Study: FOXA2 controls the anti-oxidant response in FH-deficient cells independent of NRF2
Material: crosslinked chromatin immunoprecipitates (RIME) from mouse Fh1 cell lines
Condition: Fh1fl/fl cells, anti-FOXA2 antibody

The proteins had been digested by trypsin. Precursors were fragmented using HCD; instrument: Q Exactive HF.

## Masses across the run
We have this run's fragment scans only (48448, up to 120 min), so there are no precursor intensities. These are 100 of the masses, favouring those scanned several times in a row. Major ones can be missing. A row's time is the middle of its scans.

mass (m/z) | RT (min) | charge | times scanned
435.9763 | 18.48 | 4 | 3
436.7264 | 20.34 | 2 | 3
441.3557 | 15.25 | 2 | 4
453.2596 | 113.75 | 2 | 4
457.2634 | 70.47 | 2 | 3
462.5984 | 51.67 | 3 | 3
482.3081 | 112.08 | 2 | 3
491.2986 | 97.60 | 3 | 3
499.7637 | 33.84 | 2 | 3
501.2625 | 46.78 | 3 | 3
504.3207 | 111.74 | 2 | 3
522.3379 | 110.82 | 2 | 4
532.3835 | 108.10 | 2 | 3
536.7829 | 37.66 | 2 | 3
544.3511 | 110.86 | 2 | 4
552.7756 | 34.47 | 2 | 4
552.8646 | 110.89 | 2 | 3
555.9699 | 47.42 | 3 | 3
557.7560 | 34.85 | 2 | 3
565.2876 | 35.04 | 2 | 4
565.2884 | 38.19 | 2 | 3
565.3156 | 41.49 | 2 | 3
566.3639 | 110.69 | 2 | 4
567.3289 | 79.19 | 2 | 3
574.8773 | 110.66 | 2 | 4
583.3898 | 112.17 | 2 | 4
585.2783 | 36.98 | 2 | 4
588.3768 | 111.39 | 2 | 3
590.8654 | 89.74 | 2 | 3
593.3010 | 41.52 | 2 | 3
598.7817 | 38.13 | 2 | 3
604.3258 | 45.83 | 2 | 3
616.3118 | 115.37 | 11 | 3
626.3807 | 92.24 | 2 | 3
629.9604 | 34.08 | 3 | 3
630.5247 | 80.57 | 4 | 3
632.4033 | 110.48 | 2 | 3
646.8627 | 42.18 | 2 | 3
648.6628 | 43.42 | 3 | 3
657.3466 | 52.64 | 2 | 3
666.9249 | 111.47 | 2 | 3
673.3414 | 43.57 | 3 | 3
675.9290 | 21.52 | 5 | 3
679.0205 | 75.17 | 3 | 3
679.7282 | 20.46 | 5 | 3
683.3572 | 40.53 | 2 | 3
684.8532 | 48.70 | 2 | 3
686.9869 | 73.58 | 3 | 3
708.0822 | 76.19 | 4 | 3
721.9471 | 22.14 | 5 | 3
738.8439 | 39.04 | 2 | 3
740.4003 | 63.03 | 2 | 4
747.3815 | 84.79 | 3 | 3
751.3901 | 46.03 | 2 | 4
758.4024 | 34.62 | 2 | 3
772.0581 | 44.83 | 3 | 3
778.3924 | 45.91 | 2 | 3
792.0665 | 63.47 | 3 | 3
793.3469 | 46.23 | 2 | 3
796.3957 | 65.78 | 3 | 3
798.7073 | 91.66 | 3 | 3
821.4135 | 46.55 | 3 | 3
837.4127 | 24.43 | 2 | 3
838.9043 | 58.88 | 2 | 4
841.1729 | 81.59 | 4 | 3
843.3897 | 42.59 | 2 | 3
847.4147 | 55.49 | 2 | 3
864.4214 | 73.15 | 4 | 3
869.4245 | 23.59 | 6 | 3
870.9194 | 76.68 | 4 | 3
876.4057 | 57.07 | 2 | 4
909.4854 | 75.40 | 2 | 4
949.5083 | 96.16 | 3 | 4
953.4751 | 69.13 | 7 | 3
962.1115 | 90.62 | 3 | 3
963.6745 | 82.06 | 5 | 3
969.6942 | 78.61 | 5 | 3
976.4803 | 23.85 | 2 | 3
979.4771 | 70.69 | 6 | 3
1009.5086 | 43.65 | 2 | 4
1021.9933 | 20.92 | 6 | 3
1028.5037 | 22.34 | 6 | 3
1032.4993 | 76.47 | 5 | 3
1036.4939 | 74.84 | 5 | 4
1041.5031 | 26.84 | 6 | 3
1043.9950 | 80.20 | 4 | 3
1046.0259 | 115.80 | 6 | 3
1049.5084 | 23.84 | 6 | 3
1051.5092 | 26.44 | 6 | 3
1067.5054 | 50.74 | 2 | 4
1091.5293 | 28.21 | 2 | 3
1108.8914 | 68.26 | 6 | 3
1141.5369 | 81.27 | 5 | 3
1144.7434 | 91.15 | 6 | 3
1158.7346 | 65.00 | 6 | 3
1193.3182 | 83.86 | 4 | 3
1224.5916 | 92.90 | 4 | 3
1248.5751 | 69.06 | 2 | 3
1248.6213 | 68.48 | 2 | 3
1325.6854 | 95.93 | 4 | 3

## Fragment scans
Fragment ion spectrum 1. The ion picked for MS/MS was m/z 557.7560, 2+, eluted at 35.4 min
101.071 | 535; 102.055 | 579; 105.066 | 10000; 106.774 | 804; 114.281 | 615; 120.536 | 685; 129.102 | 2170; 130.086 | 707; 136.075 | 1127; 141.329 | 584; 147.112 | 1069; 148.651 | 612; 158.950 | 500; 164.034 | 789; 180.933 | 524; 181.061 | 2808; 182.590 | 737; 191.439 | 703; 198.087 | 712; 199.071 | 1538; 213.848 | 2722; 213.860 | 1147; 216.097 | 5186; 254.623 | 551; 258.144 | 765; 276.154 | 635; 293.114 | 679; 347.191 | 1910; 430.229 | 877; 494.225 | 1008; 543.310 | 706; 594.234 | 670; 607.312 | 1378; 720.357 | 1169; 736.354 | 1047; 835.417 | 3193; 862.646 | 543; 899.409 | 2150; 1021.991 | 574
Best candidate: SQYEIM[+15.9949]AEK (secure, 99%)
Peak identities:
- 101.071: Imm-Q
- 102.055: Imm-E
- 129.102: y1-H2O
- 130.086: y1-NH3
- 136.075: Imm-Y
- 147.112: y1
- 198.087: b2-H2O
- 199.071: b2-NH3
- 216.097: b2
- 258.144: y2-H2O
- 276.154: y2
- 347.191: y3
- 430.229: y4-CH4SO
- 494.225: y4
- 543.310: y5-CH4SO
- 607.312: y5
- 736.354: y6
- 835.417: y7-CH4SO
- 899.409: y7

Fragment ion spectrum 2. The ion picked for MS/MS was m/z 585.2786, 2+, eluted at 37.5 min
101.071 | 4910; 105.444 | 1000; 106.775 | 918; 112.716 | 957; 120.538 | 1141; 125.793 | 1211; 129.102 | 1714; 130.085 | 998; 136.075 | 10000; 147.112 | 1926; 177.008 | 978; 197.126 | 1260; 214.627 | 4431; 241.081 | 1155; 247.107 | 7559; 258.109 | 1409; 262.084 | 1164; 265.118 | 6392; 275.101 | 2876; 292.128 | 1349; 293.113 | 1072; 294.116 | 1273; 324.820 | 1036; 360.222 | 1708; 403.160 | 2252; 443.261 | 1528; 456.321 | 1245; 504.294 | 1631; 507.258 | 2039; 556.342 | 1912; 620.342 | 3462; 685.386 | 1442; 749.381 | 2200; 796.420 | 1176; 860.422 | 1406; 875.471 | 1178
Best candidate: EYQELM[+15.9949]NVK (secure, 99%)
Peak identities:
- 101.071: Imm-Q
- 129.102: y1-H2O
- 130.085: y1-NH3
- 136.075: Imm-Y
- 147.112: y1
- 258.109: int. QE
- 262.084: int. M[+15.9949]N
- 265.118: a2
- 275.101: b2-H2O
- 292.128: int. YQ
- 293.113: b2
- 360.222: y3
- 403.160: b3-H2O
- 443.261: y4-CH4SO
- 507.258: y4
- 556.342: y5-CH4SO
- 620.342: y5
- 685.386: y6-CH4SO
- 749.381: y6
- 860.422: y7-NH3

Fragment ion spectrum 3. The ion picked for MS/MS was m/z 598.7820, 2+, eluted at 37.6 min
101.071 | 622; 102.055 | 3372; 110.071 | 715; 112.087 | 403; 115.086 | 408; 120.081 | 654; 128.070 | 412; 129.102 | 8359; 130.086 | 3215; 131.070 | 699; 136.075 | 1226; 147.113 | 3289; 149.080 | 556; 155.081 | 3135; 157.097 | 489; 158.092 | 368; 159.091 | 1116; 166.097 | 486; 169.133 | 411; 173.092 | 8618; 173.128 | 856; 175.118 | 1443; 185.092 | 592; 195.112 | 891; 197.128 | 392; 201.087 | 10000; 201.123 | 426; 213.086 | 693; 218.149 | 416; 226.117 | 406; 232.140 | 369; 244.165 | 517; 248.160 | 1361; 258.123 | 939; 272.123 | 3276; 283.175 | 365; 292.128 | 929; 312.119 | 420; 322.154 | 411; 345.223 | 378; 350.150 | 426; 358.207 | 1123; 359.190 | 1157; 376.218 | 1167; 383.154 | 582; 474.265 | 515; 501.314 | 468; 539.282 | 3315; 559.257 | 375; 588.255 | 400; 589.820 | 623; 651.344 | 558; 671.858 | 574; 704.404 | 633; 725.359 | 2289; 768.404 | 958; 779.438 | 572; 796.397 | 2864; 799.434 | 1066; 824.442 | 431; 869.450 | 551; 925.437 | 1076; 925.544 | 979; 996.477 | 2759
Best candidate: AEAEAWYQTK (secure, 99%)
Peak identities:
- 101.071: Imm-Q
- 102.055: Imm-E
- 129.102: y1-H2O
- 130.086: y1-NH3
- 136.075: Imm-Y
- 147.113: y1
- 159.091: Imm-W
- 173.092: a2
- 201.087: b2
- 248.160: y2
- 258.123: int. AW
- 272.123: b3
- 292.128: int. YQ
- 322.154: int. WY-CO
- 350.150: int. WY
- 358.207: y3-H2O
- 359.190: y3-NH3
- 376.218: y3
- 383.154: b4-H2O
- 539.282: y4
- 725.359: y5
- 796.397: y6
- 925.437: y7
- 996.477: y8

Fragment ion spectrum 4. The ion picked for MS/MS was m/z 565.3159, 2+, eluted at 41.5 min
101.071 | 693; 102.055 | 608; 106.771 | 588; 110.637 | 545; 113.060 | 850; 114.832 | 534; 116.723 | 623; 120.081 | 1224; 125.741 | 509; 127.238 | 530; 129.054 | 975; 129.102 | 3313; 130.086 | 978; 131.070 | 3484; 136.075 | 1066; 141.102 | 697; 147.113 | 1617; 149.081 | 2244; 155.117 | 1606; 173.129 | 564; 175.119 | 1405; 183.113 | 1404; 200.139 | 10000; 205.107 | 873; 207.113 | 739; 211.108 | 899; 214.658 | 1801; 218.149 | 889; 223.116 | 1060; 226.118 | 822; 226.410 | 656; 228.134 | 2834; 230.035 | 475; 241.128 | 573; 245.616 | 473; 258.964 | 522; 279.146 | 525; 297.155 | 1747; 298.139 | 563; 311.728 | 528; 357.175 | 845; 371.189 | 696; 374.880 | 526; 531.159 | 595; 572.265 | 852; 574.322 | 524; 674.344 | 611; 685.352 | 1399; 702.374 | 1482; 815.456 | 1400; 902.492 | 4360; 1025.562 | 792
Best candidate: NLSLQNEIAK (secure, 99%)
Peak identities:
- 101.071: Imm-Q
- 102.055: Imm-E
- 129.102: y1-H2O
- 130.086: y1-NH3
- 147.113: y1
- 200.139: a2
- 211.108: b2-NH3
- 218.149: y2
- 228.134: b2
- 279.146: y5-NH3^2+
- 297.155: b3-H2O
- 298.139: b3-NH3
- 357.175: int. NEI
- 574.322: y5
- 685.352: y6-NH3
- 702.374: y6
- 815.456: y7
- 902.492: y8

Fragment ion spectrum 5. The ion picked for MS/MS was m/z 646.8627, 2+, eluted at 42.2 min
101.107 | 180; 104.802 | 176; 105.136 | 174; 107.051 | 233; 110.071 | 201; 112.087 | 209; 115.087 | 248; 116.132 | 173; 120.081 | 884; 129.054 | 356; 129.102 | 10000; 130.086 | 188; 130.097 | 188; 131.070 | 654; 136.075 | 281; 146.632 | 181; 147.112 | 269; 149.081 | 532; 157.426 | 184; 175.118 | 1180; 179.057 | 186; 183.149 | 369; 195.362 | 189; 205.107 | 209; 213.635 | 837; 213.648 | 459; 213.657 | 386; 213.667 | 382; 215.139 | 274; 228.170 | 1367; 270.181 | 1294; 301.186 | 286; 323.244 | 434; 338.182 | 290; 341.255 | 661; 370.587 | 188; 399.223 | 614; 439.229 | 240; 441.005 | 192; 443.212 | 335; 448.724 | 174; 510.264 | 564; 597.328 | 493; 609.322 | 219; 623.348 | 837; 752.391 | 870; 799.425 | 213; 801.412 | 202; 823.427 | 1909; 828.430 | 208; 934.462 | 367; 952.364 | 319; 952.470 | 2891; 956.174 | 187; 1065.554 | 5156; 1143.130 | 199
Best candidate: VKLEAEIATYR (secure, 99%)
Peak identities:
- 101.107: Imm-K
- 112.087: Imm-R-NH3
- 136.075: Imm-Y
- 175.118: y1
- 228.170: b2
- 323.244: b3-H2O
- 338.182: y2
- 341.255: b3
- 439.229: y3
- 443.212: int. LEAE
- 510.264: y4
- 597.328: y10^2+
- 623.348: y5
- 752.391: y6
- 823.427: y7
- 934.462: y8-H2O
- 952.470: y8
- 1065.554: y9

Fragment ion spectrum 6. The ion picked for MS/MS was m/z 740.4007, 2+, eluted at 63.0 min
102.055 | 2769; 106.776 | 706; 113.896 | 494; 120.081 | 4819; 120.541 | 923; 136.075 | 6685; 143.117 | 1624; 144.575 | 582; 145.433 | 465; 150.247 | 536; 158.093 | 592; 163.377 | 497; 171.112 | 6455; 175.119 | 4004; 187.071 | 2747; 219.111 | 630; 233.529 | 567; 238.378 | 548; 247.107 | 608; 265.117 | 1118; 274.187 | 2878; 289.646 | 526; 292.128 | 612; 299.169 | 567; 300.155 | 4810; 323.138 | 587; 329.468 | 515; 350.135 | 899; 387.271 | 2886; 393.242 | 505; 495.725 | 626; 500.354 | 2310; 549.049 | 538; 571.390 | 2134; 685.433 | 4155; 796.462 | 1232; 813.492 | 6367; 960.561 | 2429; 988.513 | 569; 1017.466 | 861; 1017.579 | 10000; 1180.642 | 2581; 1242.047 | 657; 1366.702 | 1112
Best candidate: LGEYGFQNALIVR (probable, 90%) or LGEYGFQNAILVR (outside chance, 5%)
Peak identities for the first candidate:
- 102.055: Imm-E
- 120.081: Imm-F
- 136.075: Imm-Y
- 143.117: a2
- 158.093: y1-NH3
- 171.112: b2
- 175.119: y1
- 187.071: int. GE
- 274.187: y2
- 299.169: int. NAL
- 300.155: b3
- 350.135: int. GEY
- 387.271: y3
- 500.354: y4
- 571.390: y5
- 685.433: y6
- 796.462: y7-NH3
- 813.492: y7
- 960.561: y8
- 1017.579: y9
- 1180.642: y10
- 1366.702: y12

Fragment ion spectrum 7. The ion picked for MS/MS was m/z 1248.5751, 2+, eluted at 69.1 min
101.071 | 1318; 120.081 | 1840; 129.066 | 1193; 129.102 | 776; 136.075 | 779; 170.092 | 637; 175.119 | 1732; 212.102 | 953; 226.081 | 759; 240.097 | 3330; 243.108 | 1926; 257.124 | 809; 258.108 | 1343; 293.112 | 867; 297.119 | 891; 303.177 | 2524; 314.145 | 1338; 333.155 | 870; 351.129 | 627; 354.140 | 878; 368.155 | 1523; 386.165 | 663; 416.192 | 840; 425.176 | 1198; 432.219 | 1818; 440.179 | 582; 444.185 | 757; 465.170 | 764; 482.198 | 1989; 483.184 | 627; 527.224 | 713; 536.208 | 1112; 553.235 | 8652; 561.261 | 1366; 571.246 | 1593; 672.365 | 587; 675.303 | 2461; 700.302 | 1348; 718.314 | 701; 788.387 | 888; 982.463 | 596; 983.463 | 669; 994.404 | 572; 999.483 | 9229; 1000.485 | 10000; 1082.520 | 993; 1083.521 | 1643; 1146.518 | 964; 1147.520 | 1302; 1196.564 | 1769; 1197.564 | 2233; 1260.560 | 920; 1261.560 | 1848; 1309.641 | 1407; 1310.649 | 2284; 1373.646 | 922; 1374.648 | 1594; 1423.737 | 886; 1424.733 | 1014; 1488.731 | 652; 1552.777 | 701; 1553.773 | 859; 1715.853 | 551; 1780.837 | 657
Best candidate: EQQNAFYEILNM[+15.9949]PNLNEEQR (secure, 99%)
Peak identities:
- 101.071: Imm-Q
- 120.081: Imm-F
- 136.075: Imm-Y
- 175.119: y1
- 212.102: int. PN
- 240.097: b2-H2O
- 243.108: int. QN
- 257.124: int. QQ
- 258.108: b2
- 293.112: int. YE
- 303.177: y2
- 314.145: int. QNA
- 333.155: int. NAF
- 368.155: b3-H2O
- 386.165: b3
- 432.219: y3
- 440.179: int. FYE
- 482.198: b4-H2O
- 483.184: b4-NH3
- 553.235: b5-H2O
- 561.261: y4
- 571.246: b5
- 675.303: y5
- 700.302: b6-H2O
- 718.314: b6
- 788.387: y6
- 982.463: y8-NH3
- 983.463: y8-NH3 13C
- 999.483: y8
- 1000.485: y8 13C
- 1082.520: y9-CH4SO
- 1146.518: y9
- 1147.520: y9 13C
- 1196.564: y10-CH4SO
- 1197.564: y10-CH4SO 13C
- 1260.560: y10
- 1309.641: y11-CH4SO
- 1373.646: y11

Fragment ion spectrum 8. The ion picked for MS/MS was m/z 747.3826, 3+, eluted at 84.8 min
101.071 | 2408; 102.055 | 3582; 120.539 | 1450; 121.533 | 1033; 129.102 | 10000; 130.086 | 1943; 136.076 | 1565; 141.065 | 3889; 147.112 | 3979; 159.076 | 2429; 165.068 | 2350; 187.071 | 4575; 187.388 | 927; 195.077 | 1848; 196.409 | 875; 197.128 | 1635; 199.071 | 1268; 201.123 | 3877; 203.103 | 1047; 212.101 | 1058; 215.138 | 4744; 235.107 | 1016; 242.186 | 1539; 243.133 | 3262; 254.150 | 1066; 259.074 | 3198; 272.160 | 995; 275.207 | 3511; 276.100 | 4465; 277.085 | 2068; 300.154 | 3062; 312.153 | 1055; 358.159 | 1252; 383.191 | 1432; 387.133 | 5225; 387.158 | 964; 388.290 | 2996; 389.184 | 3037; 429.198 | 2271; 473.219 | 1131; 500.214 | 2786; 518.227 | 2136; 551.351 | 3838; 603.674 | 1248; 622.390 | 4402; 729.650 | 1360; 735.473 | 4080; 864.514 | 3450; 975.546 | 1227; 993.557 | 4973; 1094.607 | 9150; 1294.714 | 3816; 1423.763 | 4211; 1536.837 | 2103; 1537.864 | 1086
Best candidate: ADLEM[+15.9949]QIESLTEELAYLKK (secure, 99%)
Peak identities:
- 101.071: Imm-Q
- 102.055: Imm-E
- 129.102: y1-H2O
- 130.086: y1-NH3
- 136.076: Imm-Y
- 147.112: y1
- 159.076: a2
- 187.071: b2
- 197.128: int. LT-H2O
- 201.123: int. SL
- 215.138: int. LT
- 235.107: int. AY
- 242.186: int. LK
- 243.133: int. LE
- 259.074: int. EM[+15.9949]-H2O
- 272.160: a3
- 275.207: y2
- 276.100: int. M[+15.9949]Q
- 277.085: int. EM[+15.9949]
- 300.154: b3
- 358.159: int. DLE
- 388.290: y3
- 389.184: int. M[+15.9949]QI
- 429.198: b4
- 473.219: int. LTEE
- 518.227: int. LEM[+15.9949]Q
- 551.351: y4
- 622.390: y5
- 735.473: y6
- 864.514: y7
- 975.546: y8-H2O
- 993.557: y8
- 1094.607: y9
- 1294.714: y11
- 1423.763: y12
- 1536.837: y13

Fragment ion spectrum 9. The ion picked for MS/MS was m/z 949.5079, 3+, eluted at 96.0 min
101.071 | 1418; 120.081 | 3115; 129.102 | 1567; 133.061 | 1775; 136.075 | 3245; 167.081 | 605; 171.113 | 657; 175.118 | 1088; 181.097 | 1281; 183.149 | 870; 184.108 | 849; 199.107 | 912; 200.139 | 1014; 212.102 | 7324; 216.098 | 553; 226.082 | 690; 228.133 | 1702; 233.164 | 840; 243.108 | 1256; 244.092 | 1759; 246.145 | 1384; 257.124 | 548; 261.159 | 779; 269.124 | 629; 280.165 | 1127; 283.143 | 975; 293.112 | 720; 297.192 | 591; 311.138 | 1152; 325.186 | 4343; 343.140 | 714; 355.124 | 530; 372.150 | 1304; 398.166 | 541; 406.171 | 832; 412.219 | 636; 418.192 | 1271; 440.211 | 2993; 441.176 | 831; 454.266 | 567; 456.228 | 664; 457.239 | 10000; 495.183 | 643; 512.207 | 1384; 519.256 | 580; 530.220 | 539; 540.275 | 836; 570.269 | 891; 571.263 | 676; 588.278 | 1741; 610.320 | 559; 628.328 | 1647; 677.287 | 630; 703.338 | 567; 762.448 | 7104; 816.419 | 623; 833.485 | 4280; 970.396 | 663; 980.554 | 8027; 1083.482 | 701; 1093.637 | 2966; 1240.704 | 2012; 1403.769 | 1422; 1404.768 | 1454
Best candidate: SSKDPLPTVNQYLYFLFAPTLIYR (probable, 90%)
Peak identities:
- 101.071: Imm-Q
- 120.081: Imm-F
- 136.075: Imm-Y
- 175.118: y1
- 406.171: int. NQY
- 412.219: int. PTVN
- 418.192: b4
- 454.266: int. KDPL
- 519.256: int. NQYL
- 540.275: int. PTVNQ
- 610.320: b6-H2O
- 628.328: b6
- 703.338: int. PTVNQY
- 762.448: y6
- 833.485: y7
- 980.554: y8
- 1093.637: y9
- 1240.704: y10
- 1403.769: y11
- 1404.768: y11 13C

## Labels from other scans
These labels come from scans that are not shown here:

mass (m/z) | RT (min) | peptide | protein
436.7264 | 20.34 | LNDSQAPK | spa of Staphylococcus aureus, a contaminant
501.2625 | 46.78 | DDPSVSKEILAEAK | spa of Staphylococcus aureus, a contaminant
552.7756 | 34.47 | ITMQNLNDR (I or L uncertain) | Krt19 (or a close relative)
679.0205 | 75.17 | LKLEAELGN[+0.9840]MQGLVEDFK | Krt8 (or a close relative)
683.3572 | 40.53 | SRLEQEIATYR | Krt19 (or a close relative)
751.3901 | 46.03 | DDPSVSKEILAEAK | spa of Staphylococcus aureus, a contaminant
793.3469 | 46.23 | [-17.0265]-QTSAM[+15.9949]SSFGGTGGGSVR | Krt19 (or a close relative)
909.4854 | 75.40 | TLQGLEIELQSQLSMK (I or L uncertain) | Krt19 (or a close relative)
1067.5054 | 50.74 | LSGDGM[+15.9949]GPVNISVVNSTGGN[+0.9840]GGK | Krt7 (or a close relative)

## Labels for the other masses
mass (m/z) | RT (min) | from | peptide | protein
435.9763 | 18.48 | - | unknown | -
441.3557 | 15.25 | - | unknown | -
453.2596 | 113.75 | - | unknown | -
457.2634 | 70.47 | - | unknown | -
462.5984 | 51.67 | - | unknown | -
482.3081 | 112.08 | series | likely an ethoxylated polymer, one of a series 44.026 Da apart in neutral mass | -
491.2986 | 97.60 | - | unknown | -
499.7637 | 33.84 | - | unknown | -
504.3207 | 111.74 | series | likely an ethoxylated polymer, one of a series 44.026 Da apart in neutral mass | -
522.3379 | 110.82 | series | likely an ethoxylated polymer, one of a series 44.026 Da apart in neutral mass | -
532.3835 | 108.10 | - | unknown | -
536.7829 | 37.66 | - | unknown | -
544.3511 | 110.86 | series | likely an ethoxylated polymer, one of a series 44.026 Da apart in neutral mass | -
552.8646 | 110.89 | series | likely an ethoxylated polymer, one of a series 44.026 Da apart in neutral mass | -
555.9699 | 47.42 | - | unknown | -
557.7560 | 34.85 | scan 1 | SQYEIM[+15.9949]AEK | Krt19 (or a close relative)
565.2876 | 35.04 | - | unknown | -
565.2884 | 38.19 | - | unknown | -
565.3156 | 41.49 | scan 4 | NLSLQNEIAK | Pkp2
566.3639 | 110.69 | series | likely an ethoxylated polymer, one of a series 44.026 Da apart in neutral mass | -
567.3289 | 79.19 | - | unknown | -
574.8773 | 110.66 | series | likely an ethoxylated polymer, one of a series 44.026 Da apart in neutral mass | -
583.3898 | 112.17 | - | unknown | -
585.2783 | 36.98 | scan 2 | EYQELM[+15.9949]NVK | Krt8 (or a close relative)
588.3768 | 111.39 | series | likely an ethoxylated polymer, one of a series 44.026 Da apart in neutral mass | -
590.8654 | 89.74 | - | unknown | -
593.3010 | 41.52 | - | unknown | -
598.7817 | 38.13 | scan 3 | AEAEAWYQTK | Krt7 (or a close relative)
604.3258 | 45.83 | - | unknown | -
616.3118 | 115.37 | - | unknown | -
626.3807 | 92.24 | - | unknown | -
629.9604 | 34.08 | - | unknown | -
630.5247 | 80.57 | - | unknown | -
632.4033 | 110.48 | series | likely an ethoxylated polymer, one of a series 44.026 Da apart in neutral mass | -
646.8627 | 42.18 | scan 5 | VKLEAEIATYR | Krt18 (or a close relative)
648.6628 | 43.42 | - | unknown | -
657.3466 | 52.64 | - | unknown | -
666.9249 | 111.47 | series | likely an ethoxylated polymer, one of a series 44.026 Da apart in neutral mass | -
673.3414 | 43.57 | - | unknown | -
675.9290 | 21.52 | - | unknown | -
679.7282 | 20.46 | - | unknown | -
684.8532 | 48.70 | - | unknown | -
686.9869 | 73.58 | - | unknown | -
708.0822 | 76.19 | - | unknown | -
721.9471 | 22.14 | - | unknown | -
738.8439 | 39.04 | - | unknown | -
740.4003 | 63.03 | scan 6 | LGEYGFQNALIVR | ALB of Bos taurus, a contaminant
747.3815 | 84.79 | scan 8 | ADLEM[+15.9949]QIESLTEELAYLKK | KRT10 of Homo sapiens (or a close relative), a contaminant
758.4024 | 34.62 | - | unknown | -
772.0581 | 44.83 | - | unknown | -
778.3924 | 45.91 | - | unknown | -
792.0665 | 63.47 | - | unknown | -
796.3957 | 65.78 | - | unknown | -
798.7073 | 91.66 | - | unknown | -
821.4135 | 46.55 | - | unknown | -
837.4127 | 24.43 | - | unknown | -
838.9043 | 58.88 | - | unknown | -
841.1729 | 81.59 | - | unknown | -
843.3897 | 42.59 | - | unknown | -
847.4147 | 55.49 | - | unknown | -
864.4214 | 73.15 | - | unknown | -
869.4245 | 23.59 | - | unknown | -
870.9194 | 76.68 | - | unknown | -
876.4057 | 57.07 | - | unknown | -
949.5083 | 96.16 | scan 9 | SSKDPLPTVNQYLYFLFAPTLIYR | Soat1
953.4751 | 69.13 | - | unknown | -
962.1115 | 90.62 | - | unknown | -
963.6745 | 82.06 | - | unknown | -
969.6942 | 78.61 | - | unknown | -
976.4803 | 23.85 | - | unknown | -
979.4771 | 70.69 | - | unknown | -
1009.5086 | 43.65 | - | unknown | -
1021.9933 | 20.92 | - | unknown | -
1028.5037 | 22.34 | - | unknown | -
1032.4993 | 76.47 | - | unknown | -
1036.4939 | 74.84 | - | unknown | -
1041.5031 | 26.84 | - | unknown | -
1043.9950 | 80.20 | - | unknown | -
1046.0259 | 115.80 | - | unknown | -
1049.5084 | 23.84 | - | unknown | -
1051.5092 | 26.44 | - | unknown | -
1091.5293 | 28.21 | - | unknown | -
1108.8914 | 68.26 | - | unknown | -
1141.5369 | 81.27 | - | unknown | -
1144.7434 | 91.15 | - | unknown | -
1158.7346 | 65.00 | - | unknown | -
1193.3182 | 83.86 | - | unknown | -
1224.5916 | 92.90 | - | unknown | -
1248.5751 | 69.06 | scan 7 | EQQNAFYEILNM[+15.9949]PNLNEEQR | spa of Staphylococcus aureus, a contaminant
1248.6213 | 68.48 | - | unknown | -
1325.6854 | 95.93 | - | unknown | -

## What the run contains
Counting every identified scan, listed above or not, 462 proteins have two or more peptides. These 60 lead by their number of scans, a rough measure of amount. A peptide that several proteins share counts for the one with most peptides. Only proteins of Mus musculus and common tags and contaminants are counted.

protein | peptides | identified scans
Immunoglobulin G-binding protein A (spa, P38507, Staphylococcus aureus), a common contaminant | 122 | 866
Keratin, type I cytoskeletal 19 (Krt19, P19001) | 67 | 334
Keratin, type II cytoskeletal 8 (Krt8, P11679) | 61 | 317
Keratin, type II cytoskeletal 7 (Krt7, Q9DCV7) | 70 | 293
Plectin (Plec, Q9QXS1) | 134 | 182
Keratin, type I cytoskeletal 18 (Krt18, P05784) | 50 | 162
Myb-binding protein 1A (Mybbp1a, Q7TPV4) | 45 | 75
Keratin, type II cytoskeletal 1 (KRT1, P04264, Homo sapiens), a common contaminant | 30 | 70
Keratin, type I cytoskeletal 9 (KRT9, P35527, Homo sapiens), a common contaminant | 28 | 66
Cingulin (Cgn, P59242) | 43 | 63
Albumin (ALB, P02769, Bos taurus), a common contaminant | 20 | 59
Keratin, type I cytoskeletal 10 (KRT10, P13645, Homo sapiens), a common contaminant | 26 | 53
Sterol O-acyltransferase 1 (Soat1, Q61263) | 18 | 43
Nucleolin (Ncl, P09405) | 23 | 42
Desmoplakin (Dsp, E9Q557) | 32 | 37
Keratin, type II cytoskeletal 2 epidermal (KRT2, P35908, Homo sapiens), a common contaminant | 23 | 33
Histone H4 (H4c1, P62806) | 13 | 32
Tight junction protein 1 (Tjp1, P39447) | 23 | 30
Filamin-A (Flna, Q8BTM8) | 26 | 27
Nucleolar RNA helicase 2 (Ddx21, Q9JIK5) | 22 | 27
Tubulin beta-5 chain (Tubb5, P99024) | 17 | 27
Prelamin-A/C (Lmna, P48678) | 19 | 25
Elongation factor 2 (Eef2, P58252) | 18 | 25
Protein RRP5 homolog (Pdcd11, Q6NS46) | 22 | 24
Heat shock cognate 71 kDa protein (Hspa8, P63017) | 20 | 23
Tubulin alpha-1A chain (Tuba1a, P68369) (or a close relative) | 15 | 23
Epiplakin (Eppk1, Q8R0W0) | 21 | 22
Myosin-9 (Myh9, Q8VDD5) | 21 | 22
Alpha-1-antiproteinase (SERPINA1, P34955, Bos taurus), a common contaminant | 9 | 22
RNA cytidine acetyltransferase (Nat10, Q8K224) | 19 | 21
Nucleolar protein 56 (Nop56, Q9D6Z1) | 17 | 21
Actin, cytoplasmic 2 (Actg1, P63260) (or a close relative) | 11 | 21
Nucleophosmin (Npm1, Q61937) | 8 | 21
Probable ATP-dependent RNA helicase DDX5 (Ddx5, Q61656) | 15 | 20
Glyceraldehyde-3-phosphate dehydrogenase (Gapdh, P16858) | 12 | 20
rRNA 2'-O-methyltransferase fibrillarin (Fbl, P35550) | 12 | 20
Antithrombin-III (SERPINC1, P41361, Bos taurus), a common contaminant | 16 | 19
28S rRNA (cytosine-C(5))-methyltransferase (Nop2, Q922K7) | 14 | 18
Keratin, type II cytoskeletal 80 (Krt80, Q0VBK2), a common contaminant | 14 | 18
AHNAK nucleoprotein (Ahnak, E9Q616) | 17 | 17
Filamin-C (Flnc, Q8VHX6) | 16 | 17
Annexin A1 (Anxa1, P10107) | 12 | 17
Histone H2AX (H2ax, P27661) (or a close relative) | 11 | 17
Keratin, type I cytoskeletal 16 (KRT16, P08779, Homo sapiens), a common contaminant | 11 | 17
Histone H2B type 1-C/E/G (H2bc4, Q6ZWY9) (or a close relative) | 6 | 17
RRP12-like protein (Rrp12, Q6P5B0) | 13 | 16
Cingulin-like protein 1 (Cgnl1, Q6AW69) | 15 | 15
Crystallin beta-gamma domain containing 1 (Crybg1, A0A0G2JG52) | 12 | 15
Elongation factor 1-alpha 1 (Eef1a1, P10126) | 11 | 15
Peptidyl-prolyl cis-trans isomerase A (Ppia, P17742) | 7 | 15
Trypsin (P00761, Sus scrofa), a common contaminant | 6 | 15
Heterogeneous nuclear ribonucleoproteins A2/B1 (Hnrnpa2b1, O88569) | 12 | 14
Heterogeneous nuclear ribonucleoprotein A3 (Hnrnpa3, Q8BG05) | 12 | 14
Ribosomal L1 domain-containing protein 1 (Rsl1d1, Q8BVY0) | 12 | 14
ATP-dependent RNA helicase DDX18 (Ddx18, Q8K363) | 10 | 14
pre-rRNA 2'-O-ribose RNA methyltransferase FTSJ3 (Ftsj3, Q9DBE9) | 12 | 13
Nucleolar protein 6 (Nol6, Q8R5K4) | 12 | 13
ATP-dependent RNA helicase DDX54 (Ddx54, Q8K4L0) | 10 | 13
ATP-dependent RNA helicase DDX3X (Ddx3x, Q62167) | 10 | 13
Junction plakoglobin (Jup, Q02257) | 12 | 12